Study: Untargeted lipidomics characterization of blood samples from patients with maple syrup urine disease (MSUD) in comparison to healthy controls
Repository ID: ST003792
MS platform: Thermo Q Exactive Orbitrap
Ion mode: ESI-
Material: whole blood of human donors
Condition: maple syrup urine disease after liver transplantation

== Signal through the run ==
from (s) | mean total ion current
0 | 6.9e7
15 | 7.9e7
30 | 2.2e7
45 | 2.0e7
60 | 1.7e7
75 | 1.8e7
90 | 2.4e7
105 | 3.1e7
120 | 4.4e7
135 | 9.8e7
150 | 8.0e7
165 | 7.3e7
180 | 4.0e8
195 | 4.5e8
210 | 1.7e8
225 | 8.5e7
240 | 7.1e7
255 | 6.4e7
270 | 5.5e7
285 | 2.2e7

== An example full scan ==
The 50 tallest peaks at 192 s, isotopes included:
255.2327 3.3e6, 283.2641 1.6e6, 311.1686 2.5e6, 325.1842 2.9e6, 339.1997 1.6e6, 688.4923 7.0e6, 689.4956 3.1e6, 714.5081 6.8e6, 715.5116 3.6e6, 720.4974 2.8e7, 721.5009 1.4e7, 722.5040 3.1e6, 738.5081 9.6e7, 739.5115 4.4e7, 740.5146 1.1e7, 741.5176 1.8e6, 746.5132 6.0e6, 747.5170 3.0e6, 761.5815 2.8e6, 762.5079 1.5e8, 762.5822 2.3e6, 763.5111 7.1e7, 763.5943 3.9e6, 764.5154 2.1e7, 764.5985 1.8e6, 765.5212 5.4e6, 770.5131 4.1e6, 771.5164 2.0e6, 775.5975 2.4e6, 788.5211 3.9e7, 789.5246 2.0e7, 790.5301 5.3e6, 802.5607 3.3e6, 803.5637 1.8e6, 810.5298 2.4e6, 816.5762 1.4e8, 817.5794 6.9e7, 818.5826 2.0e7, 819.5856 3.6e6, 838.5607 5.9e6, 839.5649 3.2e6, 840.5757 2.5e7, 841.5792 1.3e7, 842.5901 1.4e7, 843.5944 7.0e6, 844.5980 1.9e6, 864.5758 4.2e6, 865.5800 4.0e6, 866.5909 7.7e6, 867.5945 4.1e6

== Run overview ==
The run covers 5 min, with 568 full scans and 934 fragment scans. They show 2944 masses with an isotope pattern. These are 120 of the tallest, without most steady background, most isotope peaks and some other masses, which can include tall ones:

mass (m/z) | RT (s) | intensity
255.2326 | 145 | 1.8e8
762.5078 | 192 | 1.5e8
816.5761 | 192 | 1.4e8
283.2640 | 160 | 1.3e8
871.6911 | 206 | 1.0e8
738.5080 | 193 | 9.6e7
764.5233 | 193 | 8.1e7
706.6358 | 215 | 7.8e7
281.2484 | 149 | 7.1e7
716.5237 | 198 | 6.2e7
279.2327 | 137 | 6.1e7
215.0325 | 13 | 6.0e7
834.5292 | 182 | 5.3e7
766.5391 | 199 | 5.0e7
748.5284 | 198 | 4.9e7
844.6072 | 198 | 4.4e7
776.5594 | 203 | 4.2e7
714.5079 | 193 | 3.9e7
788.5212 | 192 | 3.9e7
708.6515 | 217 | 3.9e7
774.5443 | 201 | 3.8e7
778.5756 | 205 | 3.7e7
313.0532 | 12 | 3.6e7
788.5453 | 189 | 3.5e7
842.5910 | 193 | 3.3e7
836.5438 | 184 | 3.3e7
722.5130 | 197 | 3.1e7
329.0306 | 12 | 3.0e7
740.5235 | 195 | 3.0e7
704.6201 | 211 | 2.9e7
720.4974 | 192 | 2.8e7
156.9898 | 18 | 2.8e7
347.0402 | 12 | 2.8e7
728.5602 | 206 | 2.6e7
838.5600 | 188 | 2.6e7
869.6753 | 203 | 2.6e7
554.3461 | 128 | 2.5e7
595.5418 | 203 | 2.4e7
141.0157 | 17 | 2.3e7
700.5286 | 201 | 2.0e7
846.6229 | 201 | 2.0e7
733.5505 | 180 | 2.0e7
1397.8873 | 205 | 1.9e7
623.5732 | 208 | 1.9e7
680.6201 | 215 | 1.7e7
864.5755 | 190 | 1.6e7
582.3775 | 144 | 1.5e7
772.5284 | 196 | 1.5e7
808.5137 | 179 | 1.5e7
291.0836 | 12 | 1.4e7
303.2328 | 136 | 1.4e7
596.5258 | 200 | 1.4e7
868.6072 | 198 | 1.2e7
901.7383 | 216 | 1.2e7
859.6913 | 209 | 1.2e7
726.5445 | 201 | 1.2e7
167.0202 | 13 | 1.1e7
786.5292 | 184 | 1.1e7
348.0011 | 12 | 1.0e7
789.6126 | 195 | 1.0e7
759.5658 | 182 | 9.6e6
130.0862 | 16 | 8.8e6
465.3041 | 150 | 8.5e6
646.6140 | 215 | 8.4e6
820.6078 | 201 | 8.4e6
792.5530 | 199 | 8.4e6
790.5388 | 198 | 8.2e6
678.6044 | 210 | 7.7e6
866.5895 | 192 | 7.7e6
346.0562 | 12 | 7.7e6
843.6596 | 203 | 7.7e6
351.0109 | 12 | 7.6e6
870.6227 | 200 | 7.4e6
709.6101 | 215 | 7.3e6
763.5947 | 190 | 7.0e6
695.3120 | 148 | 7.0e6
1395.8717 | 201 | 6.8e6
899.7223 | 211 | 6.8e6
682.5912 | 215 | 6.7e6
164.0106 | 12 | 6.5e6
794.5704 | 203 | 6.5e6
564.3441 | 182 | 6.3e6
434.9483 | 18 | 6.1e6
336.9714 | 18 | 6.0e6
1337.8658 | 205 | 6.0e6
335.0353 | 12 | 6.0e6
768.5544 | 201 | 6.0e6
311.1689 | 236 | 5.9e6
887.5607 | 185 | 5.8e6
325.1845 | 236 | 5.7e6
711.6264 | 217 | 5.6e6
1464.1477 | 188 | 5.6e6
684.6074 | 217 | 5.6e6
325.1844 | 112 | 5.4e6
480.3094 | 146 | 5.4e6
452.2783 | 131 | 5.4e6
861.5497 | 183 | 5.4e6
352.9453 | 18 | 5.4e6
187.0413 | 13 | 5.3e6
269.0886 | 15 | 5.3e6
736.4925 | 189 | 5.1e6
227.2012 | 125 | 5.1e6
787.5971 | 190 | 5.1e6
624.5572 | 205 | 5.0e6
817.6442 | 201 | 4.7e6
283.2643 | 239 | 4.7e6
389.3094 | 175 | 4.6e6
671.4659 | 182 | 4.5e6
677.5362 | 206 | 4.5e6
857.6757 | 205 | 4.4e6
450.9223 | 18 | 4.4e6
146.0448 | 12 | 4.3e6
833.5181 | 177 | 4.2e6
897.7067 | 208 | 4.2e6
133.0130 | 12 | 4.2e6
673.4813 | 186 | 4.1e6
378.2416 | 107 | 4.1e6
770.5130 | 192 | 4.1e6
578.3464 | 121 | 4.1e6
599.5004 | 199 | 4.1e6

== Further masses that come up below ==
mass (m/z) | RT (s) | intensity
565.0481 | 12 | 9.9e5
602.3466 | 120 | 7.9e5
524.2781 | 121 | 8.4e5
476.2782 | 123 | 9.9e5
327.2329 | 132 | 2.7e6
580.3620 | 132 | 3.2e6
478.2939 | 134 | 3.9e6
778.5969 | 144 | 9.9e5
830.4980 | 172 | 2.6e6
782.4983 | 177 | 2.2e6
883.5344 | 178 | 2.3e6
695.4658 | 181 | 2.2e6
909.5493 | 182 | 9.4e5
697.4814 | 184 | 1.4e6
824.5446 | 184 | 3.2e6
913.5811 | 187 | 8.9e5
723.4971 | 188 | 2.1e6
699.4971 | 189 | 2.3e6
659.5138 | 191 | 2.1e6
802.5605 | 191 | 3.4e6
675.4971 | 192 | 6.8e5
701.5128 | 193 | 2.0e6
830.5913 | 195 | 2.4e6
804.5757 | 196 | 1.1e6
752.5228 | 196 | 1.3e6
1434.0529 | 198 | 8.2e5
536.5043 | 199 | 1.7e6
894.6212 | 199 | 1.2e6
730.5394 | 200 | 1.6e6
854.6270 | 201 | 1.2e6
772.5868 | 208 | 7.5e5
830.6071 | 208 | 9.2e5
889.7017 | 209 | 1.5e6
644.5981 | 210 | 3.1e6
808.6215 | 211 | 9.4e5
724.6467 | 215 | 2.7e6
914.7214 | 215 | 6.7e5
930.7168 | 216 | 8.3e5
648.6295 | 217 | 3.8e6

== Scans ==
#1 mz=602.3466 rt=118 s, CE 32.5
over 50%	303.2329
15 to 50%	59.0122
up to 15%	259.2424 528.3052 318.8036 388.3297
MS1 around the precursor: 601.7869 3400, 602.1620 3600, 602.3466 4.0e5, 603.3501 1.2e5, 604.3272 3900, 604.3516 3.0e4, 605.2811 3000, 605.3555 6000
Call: Likely the lipid LPC 20:4 (C28H50NO7P, [M+CH3COO]-). Confidence 0.78.
Fragment ions: 303.2329: C20H31O2-; 259.2424: C19H31-

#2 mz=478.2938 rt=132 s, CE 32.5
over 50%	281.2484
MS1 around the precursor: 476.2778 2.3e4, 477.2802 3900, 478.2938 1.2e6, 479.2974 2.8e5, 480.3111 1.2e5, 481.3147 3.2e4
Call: [M-H]- of LPE 18:1, C23H46NO7P (rule-based lipid annotation).
Fragment ions: 281.2484: C18H33O2- (loss of C5H12NO5P)

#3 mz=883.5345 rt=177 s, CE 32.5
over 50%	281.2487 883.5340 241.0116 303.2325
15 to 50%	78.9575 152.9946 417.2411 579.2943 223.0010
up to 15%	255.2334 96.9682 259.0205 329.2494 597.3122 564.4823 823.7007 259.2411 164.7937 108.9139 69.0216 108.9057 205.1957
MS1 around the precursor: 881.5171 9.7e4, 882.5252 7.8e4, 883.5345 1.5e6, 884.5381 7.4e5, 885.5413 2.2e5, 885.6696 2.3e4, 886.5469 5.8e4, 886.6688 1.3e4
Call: Fragments are those of a phosphatidylinositol. Mass fits PI 18:1_20:4, C47H81O13P, as [M-H]-.
Fragment ions: 883.5340: C47H80O13P- precursor; 303.2325: C20H31O2-; 281.2487: C18H33O2-; 241.0116: C6H10O8P-; 223.0010: C6H8O7P-; 152.9946: C3H6O5P-

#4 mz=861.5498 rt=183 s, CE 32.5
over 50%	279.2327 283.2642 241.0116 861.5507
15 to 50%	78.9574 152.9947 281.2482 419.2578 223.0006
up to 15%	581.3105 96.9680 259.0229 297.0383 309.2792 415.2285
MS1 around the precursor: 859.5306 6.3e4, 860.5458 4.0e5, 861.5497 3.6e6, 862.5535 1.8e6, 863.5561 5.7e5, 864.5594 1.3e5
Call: [M-H]- of PI 18:0_18:2, C45H83O13P (rule-based lipid annotation). Double-bond positions are not determined.
Fragment ions: 861.5507: C45H82O13P- precursor; 419.2578: C28H35O3-; 283.2642: C18H35O2-; 281.2482: C18H33O2-; 279.2327: C18H31O2-; 241.0116: C6H10O8P-; 223.0006: C6H8O7P-; 152.9947: C3H6O5P-

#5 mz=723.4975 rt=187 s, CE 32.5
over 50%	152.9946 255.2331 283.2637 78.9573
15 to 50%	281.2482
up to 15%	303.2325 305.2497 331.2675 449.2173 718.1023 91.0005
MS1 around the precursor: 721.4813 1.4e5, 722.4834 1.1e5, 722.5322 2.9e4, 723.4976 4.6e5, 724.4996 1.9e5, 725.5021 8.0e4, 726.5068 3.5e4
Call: Lipid: PA 18:0_20:4 (C41H73O8P, [M-H]-).
Fragment ions: 303.2325: C20H31O2-; 283.2637: C18H35O2-; 281.2482: C18H33O2-; 255.2331: C16H31O2-; 152.9946: C3H6O5P-

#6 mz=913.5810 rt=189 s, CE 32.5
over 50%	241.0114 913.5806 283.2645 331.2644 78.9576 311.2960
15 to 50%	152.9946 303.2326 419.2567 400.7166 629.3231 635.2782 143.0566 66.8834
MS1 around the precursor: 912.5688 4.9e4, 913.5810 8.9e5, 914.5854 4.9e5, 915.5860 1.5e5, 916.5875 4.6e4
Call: Fragments are those of a phosphatidylinositol. Mass fits PI 40:4, C49H87O13P, as [M-H]-.
Fragment ions: 913.5806: C49H86O13P- precursor; 419.2567: C21H40O6P-; 303.2326: C20H31O2-; 241.0114: C6H10O8P-; 152.9946: C3H6O5P-

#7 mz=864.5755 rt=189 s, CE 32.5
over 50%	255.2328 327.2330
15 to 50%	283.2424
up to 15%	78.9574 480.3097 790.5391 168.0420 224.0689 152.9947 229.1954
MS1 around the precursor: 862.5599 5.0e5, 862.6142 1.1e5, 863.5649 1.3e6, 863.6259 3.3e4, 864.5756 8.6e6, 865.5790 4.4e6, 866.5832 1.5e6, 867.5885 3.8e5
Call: phosphatidylcholine; PC 16:0_22:6; C46H80NO8P; [M+CH3COO]-.
Fragment ions: 790.5391: C45H77NO8P- (loss of C3H6O2); 480.3097: C30H42NO4-; 327.2330: C22H31O2-; 283.2424: C21H31-; 255.2328: C16H31O2-; 229.1954: C17H25-; 224.0689: C7H15NO5P-; 168.0420: C4H11NO4P-; 152.9947: C3H6O5P-

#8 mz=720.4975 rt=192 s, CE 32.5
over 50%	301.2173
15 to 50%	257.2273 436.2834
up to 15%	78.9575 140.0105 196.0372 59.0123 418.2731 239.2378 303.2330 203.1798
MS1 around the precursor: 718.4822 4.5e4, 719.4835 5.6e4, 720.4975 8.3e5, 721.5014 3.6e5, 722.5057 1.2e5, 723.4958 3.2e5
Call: Level 3: C41H72NO7P | [M-H]- | PE O-36:6 or isomer. Sum composition; the individual chains are not resolved. (ether phosphatidylethanolamine).
Fragment ions: 436.2834: C21H43NO6P-; 303.2330: C20H31O2-; 301.2173: C20H29O2-; 257.2273: C19H29-

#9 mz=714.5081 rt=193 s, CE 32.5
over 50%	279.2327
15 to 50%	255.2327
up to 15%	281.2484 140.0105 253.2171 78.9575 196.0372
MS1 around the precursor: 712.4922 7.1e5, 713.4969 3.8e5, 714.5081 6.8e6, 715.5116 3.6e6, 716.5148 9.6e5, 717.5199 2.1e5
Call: phosphatidylethanolamine; PE 16:0_18:2; C39H74NO8P; [M-H]-.
Fragment ions: 281.2484: C18H33O2-; 279.2327: C18H31O2-; 255.2327: C16H31O2-; 253.2171: C16H29O2-; 140.0105: C2H7NO4P-

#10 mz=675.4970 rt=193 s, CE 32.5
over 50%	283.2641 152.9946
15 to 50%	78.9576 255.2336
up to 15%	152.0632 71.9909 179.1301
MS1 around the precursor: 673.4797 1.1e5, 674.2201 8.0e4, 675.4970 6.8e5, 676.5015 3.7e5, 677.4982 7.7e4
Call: PA 16:0_18:0, C37H73O8P, [M-H]-; phosphatidic acid by its class-specific fragments.
Fragment ions: 283.2641: C18H35O2-; 152.9946: C3H6O5P-

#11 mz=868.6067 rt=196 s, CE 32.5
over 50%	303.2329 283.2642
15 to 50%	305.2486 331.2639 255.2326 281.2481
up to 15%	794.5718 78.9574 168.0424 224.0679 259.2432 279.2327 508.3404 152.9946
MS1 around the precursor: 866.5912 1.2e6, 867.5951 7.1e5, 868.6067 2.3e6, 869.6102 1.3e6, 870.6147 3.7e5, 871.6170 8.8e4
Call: Fragments are those of a phosphatidylcholine. Mass fits PC 38:4, C46H84NO8P, as [M+CH3COO]-.
Fragment ions: 508.3404: C25H51NO7P-; 331.2639: C22H35O2-; 305.2486: C20H33O2-; 303.2329: C20H31O2-; 283.2642: C18H35O2-; 281.2481: C18H33O2-; 279.2327: C18H31O2-; 259.2432: C19H31-; 255.2326: C16H31O2-; 224.0679: C7H15NO5P-; 168.0424: C4H11NO4P-; 152.9946: C3H6O5P-

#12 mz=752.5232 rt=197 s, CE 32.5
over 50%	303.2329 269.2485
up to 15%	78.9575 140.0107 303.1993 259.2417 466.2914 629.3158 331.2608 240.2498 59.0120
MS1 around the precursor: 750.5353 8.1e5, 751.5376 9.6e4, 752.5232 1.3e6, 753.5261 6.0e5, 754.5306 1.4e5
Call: Fragments are those of a phosphatidylethanolamine. Mass fits PE 17:0_20:4, C42H76NO8P, as [M-H]-.
Fragment ions: 466.2914: C22H45NO7P-; 303.2329: C20H31O2-; 269.2485: C17H33O2-; 259.2417: C19H31-; 140.0107: C2H7NO4P-

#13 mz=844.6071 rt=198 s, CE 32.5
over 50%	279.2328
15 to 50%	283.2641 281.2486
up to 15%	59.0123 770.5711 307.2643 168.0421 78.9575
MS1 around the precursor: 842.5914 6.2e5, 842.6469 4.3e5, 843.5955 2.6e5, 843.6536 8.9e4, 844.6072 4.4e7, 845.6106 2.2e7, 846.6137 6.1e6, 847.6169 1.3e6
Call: Level 3: PC 36:2 | C44H84NO8P | [M+CH3COO]-.
Fragment ions: 307.2643: C20H35O2-; 283.2641: C18H35O2-; 281.2486: C18H33O2-; 279.2328: C18H31O2-; 168.0421: C4H11NO4P-

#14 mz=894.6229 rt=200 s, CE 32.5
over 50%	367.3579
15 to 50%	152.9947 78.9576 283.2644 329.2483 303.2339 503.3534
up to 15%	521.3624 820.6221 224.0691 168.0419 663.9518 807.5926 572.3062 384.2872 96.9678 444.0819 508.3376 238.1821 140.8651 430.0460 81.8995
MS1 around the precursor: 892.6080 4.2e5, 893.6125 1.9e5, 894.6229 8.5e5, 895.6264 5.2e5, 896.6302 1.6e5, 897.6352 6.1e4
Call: Level 3: PS 20:4_24:0 | C50H90NO10P | [M-H]-.
Fragment ions: 820.6221: C48H87NO7P- (loss of C2H2O3); 503.3534: C30H50NO3P-•; 384.2872: C18H43NO5P-; 367.3579: C24H47O2-; 329.2483: C22H33O2-; 283.2644: C18H35O2-; 224.0691: C7H15NO5P-; 168.0419: C4H11NO4P-; 152.9947: C3H6O5P-

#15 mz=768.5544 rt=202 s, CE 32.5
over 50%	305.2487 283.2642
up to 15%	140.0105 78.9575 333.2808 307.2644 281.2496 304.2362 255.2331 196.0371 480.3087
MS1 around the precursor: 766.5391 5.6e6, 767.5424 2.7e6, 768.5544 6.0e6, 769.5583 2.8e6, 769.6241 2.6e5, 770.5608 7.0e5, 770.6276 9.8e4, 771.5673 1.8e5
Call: The fragments point to phosphatidylethanolamine: PE 18:0_20:3, C43H80NO8P, [M-H]-.
Fragment ions: 305.2487: C20H33O2-; 283.2642: C18H35O2-; 140.0105: C2H7NO4P-

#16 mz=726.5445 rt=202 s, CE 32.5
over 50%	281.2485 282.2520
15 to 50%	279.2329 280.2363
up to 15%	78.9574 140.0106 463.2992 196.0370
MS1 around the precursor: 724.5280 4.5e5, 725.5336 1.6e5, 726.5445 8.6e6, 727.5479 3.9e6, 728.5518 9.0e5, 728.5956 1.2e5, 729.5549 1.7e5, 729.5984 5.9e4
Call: Likely the lipid PE O-36:3 (C41H78NO7P, [M-H]-). Confidence 0.89.
Fragment ions: 281.2485: C18H33O2-; 279.2329: C18H31O2-; 140.0106: C2H7NO4P-

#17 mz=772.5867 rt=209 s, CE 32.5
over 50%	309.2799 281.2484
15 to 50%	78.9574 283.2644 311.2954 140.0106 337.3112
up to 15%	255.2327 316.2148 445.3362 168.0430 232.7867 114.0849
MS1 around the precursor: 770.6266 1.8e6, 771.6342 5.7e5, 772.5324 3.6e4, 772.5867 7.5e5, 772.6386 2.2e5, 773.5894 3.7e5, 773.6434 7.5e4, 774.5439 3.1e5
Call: [M-H]- of PE 38:1, C43H84NO8P (rule-based lipid annotation).
Fragment ions: 337.3112: C22H41O2-; 311.2954: C20H39O2-; 309.2799: C20H37O2-; 283.2644: C18H35O2-; 281.2484: C18H33O2-; 255.2327: C16H31O2-; 168.0430: C4H11NO4P-; 140.0106: C2H7NO4P-

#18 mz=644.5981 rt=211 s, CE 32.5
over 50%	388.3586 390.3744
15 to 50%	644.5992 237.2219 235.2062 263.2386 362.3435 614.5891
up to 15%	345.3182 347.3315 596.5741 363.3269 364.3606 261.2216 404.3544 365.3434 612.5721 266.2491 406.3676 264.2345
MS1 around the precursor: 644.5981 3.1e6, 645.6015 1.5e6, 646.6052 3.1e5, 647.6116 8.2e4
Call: A weak lead: Cer 42:3;O2, C42H79NO3, [M-H]-. Confidence 0.57.
Fragment ions: 644.5992: C42H78NO3- precursor; 612.5721: C41H74NO2- (loss of CH4O); 406.3676: C26H48NO2-; 388.3586: C26H46NO-; 363.3269: C24H43O2-; 347.3315: C24H43O-; 266.2491: C17H32NO-; 261.2216: C18H29O-; 237.2219: C16H29O-; 235.2062: C16H27O-

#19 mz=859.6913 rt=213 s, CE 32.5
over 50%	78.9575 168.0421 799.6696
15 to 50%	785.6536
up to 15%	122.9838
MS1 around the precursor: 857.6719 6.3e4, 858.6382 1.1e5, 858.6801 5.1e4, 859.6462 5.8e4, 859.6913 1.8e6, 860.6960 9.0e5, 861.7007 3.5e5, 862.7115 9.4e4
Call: Lipid: SM 42:1;O2 (C47H95N2O6P, [M+HCOO]-).
Fragment ions: 799.6696: C46H92N2O6P- (loss of C2H4O2); 785.6536: C45H90N2O6P- (loss of C3H6O2); 168.0421: C4H11NO4P-

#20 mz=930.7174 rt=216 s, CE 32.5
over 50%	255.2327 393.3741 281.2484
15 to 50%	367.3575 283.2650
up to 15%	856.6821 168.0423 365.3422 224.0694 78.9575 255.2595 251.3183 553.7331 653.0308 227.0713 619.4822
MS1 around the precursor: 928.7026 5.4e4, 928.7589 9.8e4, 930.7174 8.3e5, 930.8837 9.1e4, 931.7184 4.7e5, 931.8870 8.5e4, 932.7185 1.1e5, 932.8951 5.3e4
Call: Lipid: PC 42:1 (C50H98NO8P, [M+CH3COO]-).
Fragment ions: 367.3575: C24H47O2-; 365.3422: C24H45O2-; 281.2484: C18H33O2-; 255.2327: C16H31O2-; 224.0694: C7H15NO5P-; 168.0423: C4H11NO4P-

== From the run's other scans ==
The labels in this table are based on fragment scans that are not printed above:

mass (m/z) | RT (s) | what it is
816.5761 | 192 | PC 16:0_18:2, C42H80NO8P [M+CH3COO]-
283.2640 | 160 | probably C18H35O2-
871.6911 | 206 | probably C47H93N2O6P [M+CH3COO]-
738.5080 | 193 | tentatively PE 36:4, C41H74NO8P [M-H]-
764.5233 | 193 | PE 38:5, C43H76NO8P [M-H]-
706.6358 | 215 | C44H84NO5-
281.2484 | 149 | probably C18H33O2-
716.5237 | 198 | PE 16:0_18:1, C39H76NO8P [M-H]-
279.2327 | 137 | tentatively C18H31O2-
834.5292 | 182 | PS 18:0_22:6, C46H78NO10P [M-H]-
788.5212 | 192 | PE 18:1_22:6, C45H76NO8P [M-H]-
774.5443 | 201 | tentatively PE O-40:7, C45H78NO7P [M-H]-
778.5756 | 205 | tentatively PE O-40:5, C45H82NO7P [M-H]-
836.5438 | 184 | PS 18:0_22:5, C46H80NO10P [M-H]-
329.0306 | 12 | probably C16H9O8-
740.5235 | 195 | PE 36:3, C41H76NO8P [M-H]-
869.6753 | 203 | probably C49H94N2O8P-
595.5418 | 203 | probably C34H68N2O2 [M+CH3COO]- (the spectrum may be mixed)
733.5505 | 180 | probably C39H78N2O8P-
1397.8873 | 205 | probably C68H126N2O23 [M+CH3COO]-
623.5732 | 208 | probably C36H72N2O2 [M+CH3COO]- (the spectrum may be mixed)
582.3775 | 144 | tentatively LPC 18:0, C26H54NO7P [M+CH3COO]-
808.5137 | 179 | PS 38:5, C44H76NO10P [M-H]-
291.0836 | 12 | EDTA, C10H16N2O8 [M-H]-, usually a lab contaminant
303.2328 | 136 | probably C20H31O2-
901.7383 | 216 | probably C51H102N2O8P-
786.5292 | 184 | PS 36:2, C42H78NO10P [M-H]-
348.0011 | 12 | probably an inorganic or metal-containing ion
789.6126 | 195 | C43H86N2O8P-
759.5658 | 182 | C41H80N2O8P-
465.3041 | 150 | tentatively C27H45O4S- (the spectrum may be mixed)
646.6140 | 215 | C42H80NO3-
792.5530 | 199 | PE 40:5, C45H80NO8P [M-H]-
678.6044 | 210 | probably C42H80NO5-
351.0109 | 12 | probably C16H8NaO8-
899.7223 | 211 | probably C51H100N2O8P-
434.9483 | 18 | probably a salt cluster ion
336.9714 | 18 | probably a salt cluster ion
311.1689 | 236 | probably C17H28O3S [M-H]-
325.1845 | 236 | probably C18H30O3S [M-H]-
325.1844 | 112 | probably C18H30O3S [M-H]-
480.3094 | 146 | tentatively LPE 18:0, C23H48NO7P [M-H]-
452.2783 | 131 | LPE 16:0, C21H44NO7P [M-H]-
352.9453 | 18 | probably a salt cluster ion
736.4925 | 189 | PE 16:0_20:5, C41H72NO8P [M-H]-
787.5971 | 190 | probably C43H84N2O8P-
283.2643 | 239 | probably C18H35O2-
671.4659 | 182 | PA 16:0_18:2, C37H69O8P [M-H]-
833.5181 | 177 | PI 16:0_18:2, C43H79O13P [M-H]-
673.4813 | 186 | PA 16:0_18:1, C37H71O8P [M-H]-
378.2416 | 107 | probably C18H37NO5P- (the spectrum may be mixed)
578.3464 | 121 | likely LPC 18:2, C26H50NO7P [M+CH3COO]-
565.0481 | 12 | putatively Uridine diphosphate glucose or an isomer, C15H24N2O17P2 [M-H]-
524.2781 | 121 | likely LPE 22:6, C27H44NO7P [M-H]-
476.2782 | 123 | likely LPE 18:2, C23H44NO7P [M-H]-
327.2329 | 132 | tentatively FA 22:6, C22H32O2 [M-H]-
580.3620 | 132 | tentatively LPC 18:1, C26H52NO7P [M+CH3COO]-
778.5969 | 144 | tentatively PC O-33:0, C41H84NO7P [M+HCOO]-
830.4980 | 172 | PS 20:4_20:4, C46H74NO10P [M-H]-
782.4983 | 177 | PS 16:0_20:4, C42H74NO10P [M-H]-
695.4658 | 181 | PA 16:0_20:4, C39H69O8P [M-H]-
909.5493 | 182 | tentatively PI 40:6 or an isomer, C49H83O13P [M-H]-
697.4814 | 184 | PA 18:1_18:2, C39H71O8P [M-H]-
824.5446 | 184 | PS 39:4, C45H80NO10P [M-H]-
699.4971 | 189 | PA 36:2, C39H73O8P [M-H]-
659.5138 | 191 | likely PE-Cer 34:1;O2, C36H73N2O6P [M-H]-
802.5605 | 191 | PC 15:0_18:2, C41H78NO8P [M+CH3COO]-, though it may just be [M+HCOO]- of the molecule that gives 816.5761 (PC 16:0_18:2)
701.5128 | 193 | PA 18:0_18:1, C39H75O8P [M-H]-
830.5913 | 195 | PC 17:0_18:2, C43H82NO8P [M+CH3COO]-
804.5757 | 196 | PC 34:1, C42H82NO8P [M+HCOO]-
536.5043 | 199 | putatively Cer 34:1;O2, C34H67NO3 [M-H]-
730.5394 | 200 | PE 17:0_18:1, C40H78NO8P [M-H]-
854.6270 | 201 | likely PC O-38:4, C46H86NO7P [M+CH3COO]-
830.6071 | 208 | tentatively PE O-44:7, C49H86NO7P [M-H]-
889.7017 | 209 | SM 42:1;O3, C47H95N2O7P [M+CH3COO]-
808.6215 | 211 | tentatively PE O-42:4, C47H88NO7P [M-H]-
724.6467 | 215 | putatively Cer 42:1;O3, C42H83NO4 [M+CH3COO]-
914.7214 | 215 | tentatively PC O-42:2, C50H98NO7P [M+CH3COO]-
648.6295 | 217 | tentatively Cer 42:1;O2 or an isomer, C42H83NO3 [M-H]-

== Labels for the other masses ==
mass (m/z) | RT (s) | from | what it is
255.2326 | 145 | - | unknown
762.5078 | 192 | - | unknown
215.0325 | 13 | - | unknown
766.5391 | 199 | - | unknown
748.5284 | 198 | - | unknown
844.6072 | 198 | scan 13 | PC 36:2, C44H84NO8P [M+CH3COO]-
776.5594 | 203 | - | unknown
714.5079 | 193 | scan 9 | PE 16:0_18:2, C39H74NO8P [M-H]-
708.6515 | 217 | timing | probably [M+CH3COO]- of the molecule that gives 648.6295 (tentatively Cer 42:1;O2 or an isomer)
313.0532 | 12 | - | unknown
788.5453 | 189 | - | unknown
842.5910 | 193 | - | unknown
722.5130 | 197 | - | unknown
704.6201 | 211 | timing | probably [M+CH3COO]- of the molecule that gives 644.5981 (tentatively Cer 42:3;O2)
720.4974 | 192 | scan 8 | tentatively PE O-36:6 or an isomer, C41H72NO7P [M-H]-
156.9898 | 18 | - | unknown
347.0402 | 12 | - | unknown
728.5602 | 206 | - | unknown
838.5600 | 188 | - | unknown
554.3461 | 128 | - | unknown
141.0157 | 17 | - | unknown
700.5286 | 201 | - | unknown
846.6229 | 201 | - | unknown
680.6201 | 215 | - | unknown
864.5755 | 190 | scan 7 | PC 16:0_22:6, C46H80NO8P [M+CH3COO]-
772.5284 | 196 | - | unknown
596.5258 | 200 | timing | probably [M+CH3COO]- of the molecule that gives 536.5043 (putatively Cer 34:1;O2)
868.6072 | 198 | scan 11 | PC 38:4, C46H84NO8P [M+CH3COO]-
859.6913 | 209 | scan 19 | SM 42:1;O2, C47H95N2O6P [M+HCOO]-
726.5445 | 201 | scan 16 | likely PE O-36:3, C41H78NO7P [M-H]-
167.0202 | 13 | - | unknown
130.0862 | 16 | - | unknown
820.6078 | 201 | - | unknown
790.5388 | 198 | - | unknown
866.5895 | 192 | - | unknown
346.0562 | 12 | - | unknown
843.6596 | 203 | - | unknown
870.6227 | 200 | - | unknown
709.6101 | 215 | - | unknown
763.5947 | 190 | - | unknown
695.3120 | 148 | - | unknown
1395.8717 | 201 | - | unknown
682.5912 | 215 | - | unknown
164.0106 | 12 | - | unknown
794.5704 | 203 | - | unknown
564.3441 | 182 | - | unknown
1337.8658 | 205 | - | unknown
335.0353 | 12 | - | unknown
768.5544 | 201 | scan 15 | PE 18:0_20:3, C43H80NO8P [M-H]-
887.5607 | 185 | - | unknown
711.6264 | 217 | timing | probably [M+NO3]- of the molecule that gives 648.6295 (tentatively Cer 42:1;O2 or an isomer)
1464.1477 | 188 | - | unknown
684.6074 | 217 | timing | probably [M+Cl]- of the molecule that gives 648.6295 (tentatively Cer 42:1;O2 or an isomer)
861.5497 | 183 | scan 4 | PI 18:0_18:2, C45H83O13P [M-H]-
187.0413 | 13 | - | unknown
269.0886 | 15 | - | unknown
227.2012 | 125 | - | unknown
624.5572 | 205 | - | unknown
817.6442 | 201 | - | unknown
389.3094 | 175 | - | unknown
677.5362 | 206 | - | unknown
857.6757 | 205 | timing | probably [M+HCOO]- of the molecule that gives 871.6911 (C47H93N2O6P)
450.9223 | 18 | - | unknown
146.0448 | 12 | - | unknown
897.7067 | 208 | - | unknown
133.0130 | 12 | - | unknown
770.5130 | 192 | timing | probably [M-H-H2O]- of the molecule that gives 788.5212 (PE 18:1_22:6)
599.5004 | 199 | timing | probably [M+NO3]- of the molecule that gives 536.5043 (putatively Cer 34:1;O2)
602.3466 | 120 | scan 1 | likely LPC 20:4, C28H50NO7P [M+CH3COO]-
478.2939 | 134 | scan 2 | LPE 18:1, C23H46NO7P [M-H]-
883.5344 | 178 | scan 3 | PI 18:1_20:4, C47H81O13P [M-H]-
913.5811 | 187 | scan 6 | PI 40:4, C49H87O13P [M-H]-
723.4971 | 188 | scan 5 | PA 18:0_20:4, C41H73O8P [M-H]-
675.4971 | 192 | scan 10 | PA 16:0_18:0, C37H73O8P [M-H]-
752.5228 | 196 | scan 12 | PE 17:0_20:4, C42H76NO8P [M-H]-
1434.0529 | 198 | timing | probably [2M-H]- of the molecule that gives 716.5237 (PE 16:0_18:1)
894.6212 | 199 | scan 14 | PS 20:4_24:0, C50H90NO10P [M-H]-
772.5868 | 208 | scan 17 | PE 38:1, C43H84NO8P [M-H]-
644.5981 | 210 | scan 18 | tentatively Cer 42:3;O2, C42H79NO3 [M-H]-
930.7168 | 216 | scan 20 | PC 42:1, C50H98NO8P [M+CH3COO]-

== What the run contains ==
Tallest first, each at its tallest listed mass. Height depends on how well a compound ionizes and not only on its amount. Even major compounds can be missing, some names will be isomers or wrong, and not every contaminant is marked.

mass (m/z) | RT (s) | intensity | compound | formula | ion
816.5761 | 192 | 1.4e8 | PC 16:0_18:2 | C42H80NO8P | [M+CH3COO]-
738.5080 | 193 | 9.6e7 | tentatively PE 36:4 | C41H74NO8P | [M-H]-
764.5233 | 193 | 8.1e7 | PE 38:5 | C43H76NO8P | [M-H]-
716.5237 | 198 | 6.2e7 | PE 16:0_18:1 | C39H76NO8P | [M-H]-
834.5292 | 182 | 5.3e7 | PS 18:0_22:6 | C46H78NO10P | [M-H]-
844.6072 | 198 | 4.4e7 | PC 36:2 | C44H84NO8P | [M+CH3COO]-
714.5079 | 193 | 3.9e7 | PE 16:0_18:2 | C39H74NO8P | [M-H]-
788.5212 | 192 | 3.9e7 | PE 18:1_22:6 | C45H76NO8P | [M-H]-
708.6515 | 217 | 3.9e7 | tentatively Cer 42:1;O2 or an isomer | C42H83NO3 | probably [M+CH3COO]-
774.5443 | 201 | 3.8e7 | tentatively PE O-40:7 | C45H78NO7P | [M-H]-
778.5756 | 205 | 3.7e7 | tentatively PE O-40:5 | C45H82NO7P | [M-H]-
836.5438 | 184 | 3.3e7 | PS 18:0_22:5 | C46H80NO10P | [M-H]-
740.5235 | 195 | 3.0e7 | PE 36:3 | C41H76NO8P | [M-H]-
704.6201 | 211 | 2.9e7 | tentatively Cer 42:3;O2 | C42H79NO3 | probably [M+CH3COO]-
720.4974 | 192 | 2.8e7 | tentatively PE O-36:6 or an isomer | C41H72NO7P | [M-H]-
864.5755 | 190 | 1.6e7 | PC 16:0_22:6 | C46H80NO8P | [M+CH3COO]-
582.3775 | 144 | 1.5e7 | tentatively LPC 18:0 | C26H54NO7P | [M+CH3COO]-
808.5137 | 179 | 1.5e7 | PS 38:5 | C44H76NO10P | [M-H]-
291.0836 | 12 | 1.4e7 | EDTA, usually a lab contaminant | C10H16N2O8 | [M-H]-
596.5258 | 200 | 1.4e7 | putatively Cer 34:1;O2 | C34H67NO3 | probably [M+CH3COO]-
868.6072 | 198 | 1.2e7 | PC 38:4 | C46H84NO8P | [M+CH3COO]-
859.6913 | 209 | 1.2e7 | SM 42:1;O2 | C47H95N2O6P | [M+HCOO]-
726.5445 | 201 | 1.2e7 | likely PE O-36:3 | C41H78NO7P | [M-H]-
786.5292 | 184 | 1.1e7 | PS 36:2 | C42H78NO10P | [M-H]-
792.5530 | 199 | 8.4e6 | PE 40:5 | C45H80NO8P | [M-H]-
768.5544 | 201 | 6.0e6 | PE 18:0_20:3 | C43H80NO8P | [M-H]-
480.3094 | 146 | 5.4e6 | tentatively LPE 18:0 | C23H48NO7P | [M-H]-
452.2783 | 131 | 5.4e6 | LPE 16:0 | C21H44NO7P | [M-H]-
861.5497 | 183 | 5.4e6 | PI 18:0_18:2 | C45H83O13P | [M-H]-
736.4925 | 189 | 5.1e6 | PE 16:0_20:5 | C41H72NO8P | [M-H]-
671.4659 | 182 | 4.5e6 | PA 16:0_18:2 | C37H69O8P | [M-H]-
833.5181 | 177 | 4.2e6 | PI 16:0_18:2 | C43H79O13P | [M-H]-
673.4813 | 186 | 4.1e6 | PA 16:0_18:1 | C37H71O8P | [M-H]-
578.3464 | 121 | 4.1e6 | likely LPC 18:2 | C26H50NO7P | [M+CH3COO]-
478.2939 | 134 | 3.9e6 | LPE 18:1 | C23H46NO7P | [M-H]-
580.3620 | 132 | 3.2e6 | tentatively LPC 18:1 | C26H52NO7P | [M+CH3COO]-
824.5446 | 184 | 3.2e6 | PS 39:4 | C45H80NO10P | [M-H]-
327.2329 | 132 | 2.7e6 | tentatively FA 22:6 | C22H32O2 | [M-H]-
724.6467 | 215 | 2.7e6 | putatively Cer 42:1;O3 | C42H83NO4 | [M+CH3COO]-
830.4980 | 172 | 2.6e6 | PS 20:4_20:4 | C46H74NO10P | [M-H]-
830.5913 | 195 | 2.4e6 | PC 17:0_18:2 | C43H82NO8P | [M+CH3COO]-
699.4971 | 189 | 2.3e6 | PA 36:2 | C39H73O8P | [M-H]-
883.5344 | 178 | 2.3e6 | PI 18:1_20:4 | C47H81O13P | [M-H]-
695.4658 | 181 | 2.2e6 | PA 16:0_20:4 | C39H69O8P | [M-H]-
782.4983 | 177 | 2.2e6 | PS 16:0_20:4 | C42H74NO10P | [M-H]-
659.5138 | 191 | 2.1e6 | likely PE-Cer 34:1;O2 | C36H73N2O6P | [M-H]-
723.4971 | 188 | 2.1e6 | PA 18:0_20:4 | C41H73O8P | [M-H]-
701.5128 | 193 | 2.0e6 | PA 18:0_18:1 | C39H75O8P | [M-H]-
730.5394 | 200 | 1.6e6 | PE 17:0_18:1 | C40H78NO8P | [M-H]-
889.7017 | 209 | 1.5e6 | SM 42:1;O3 | C47H95N2O7P | [M+CH3COO]-
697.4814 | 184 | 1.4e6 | PA 18:1_18:2 | C39H71O8P | [M-H]-
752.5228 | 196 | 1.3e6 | PE 17:0_20:4 | C42H76NO8P | [M-H]-
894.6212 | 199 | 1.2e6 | PS 20:4_24:0 | C50H90NO10P | [M-H]-
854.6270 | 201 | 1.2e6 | likely PC O-38:4 | C46H86NO7P | [M+CH3COO]-
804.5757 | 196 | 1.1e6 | PC 34:1 | C42H82NO8P | [M+HCOO]-
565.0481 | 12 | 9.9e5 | putatively Uridine diphosphate glucose or an isomer | C15H24N2O17P2 | [M-H]-
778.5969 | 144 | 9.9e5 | tentatively PC O-33:0 | C41H84NO7P | [M+HCOO]-
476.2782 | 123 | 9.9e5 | likely LPE 18:2 | C23H44NO7P | [M-H]-
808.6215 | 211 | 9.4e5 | tentatively PE O-42:4 | C47H88NO7P | [M-H]-
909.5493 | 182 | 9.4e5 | tentatively PI 40:6 or an isomer | C49H83O13P | [M-H]-
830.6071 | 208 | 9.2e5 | tentatively PE O-44:7 | C49H86NO7P | [M-H]-
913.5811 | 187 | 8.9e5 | PI 40:4 | C49H87O13P | [M-H]-
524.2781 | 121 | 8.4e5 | likely LPE 22:6 | C27H44NO7P | [M-H]-
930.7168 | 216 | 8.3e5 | PC 42:1 | C50H98NO8P | [M+CH3COO]-
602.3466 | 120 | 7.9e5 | likely LPC 20:4 | C28H50NO7P | [M+CH3COO]-
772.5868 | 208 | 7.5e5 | PE 38:1 | C43H84NO8P | [M-H]-
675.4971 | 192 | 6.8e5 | PA 16:0_18:0 | C37H73O8P | [M-H]-
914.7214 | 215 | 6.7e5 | tentatively PC O-42:2 | C50H98NO7P | [M+CH3COO]-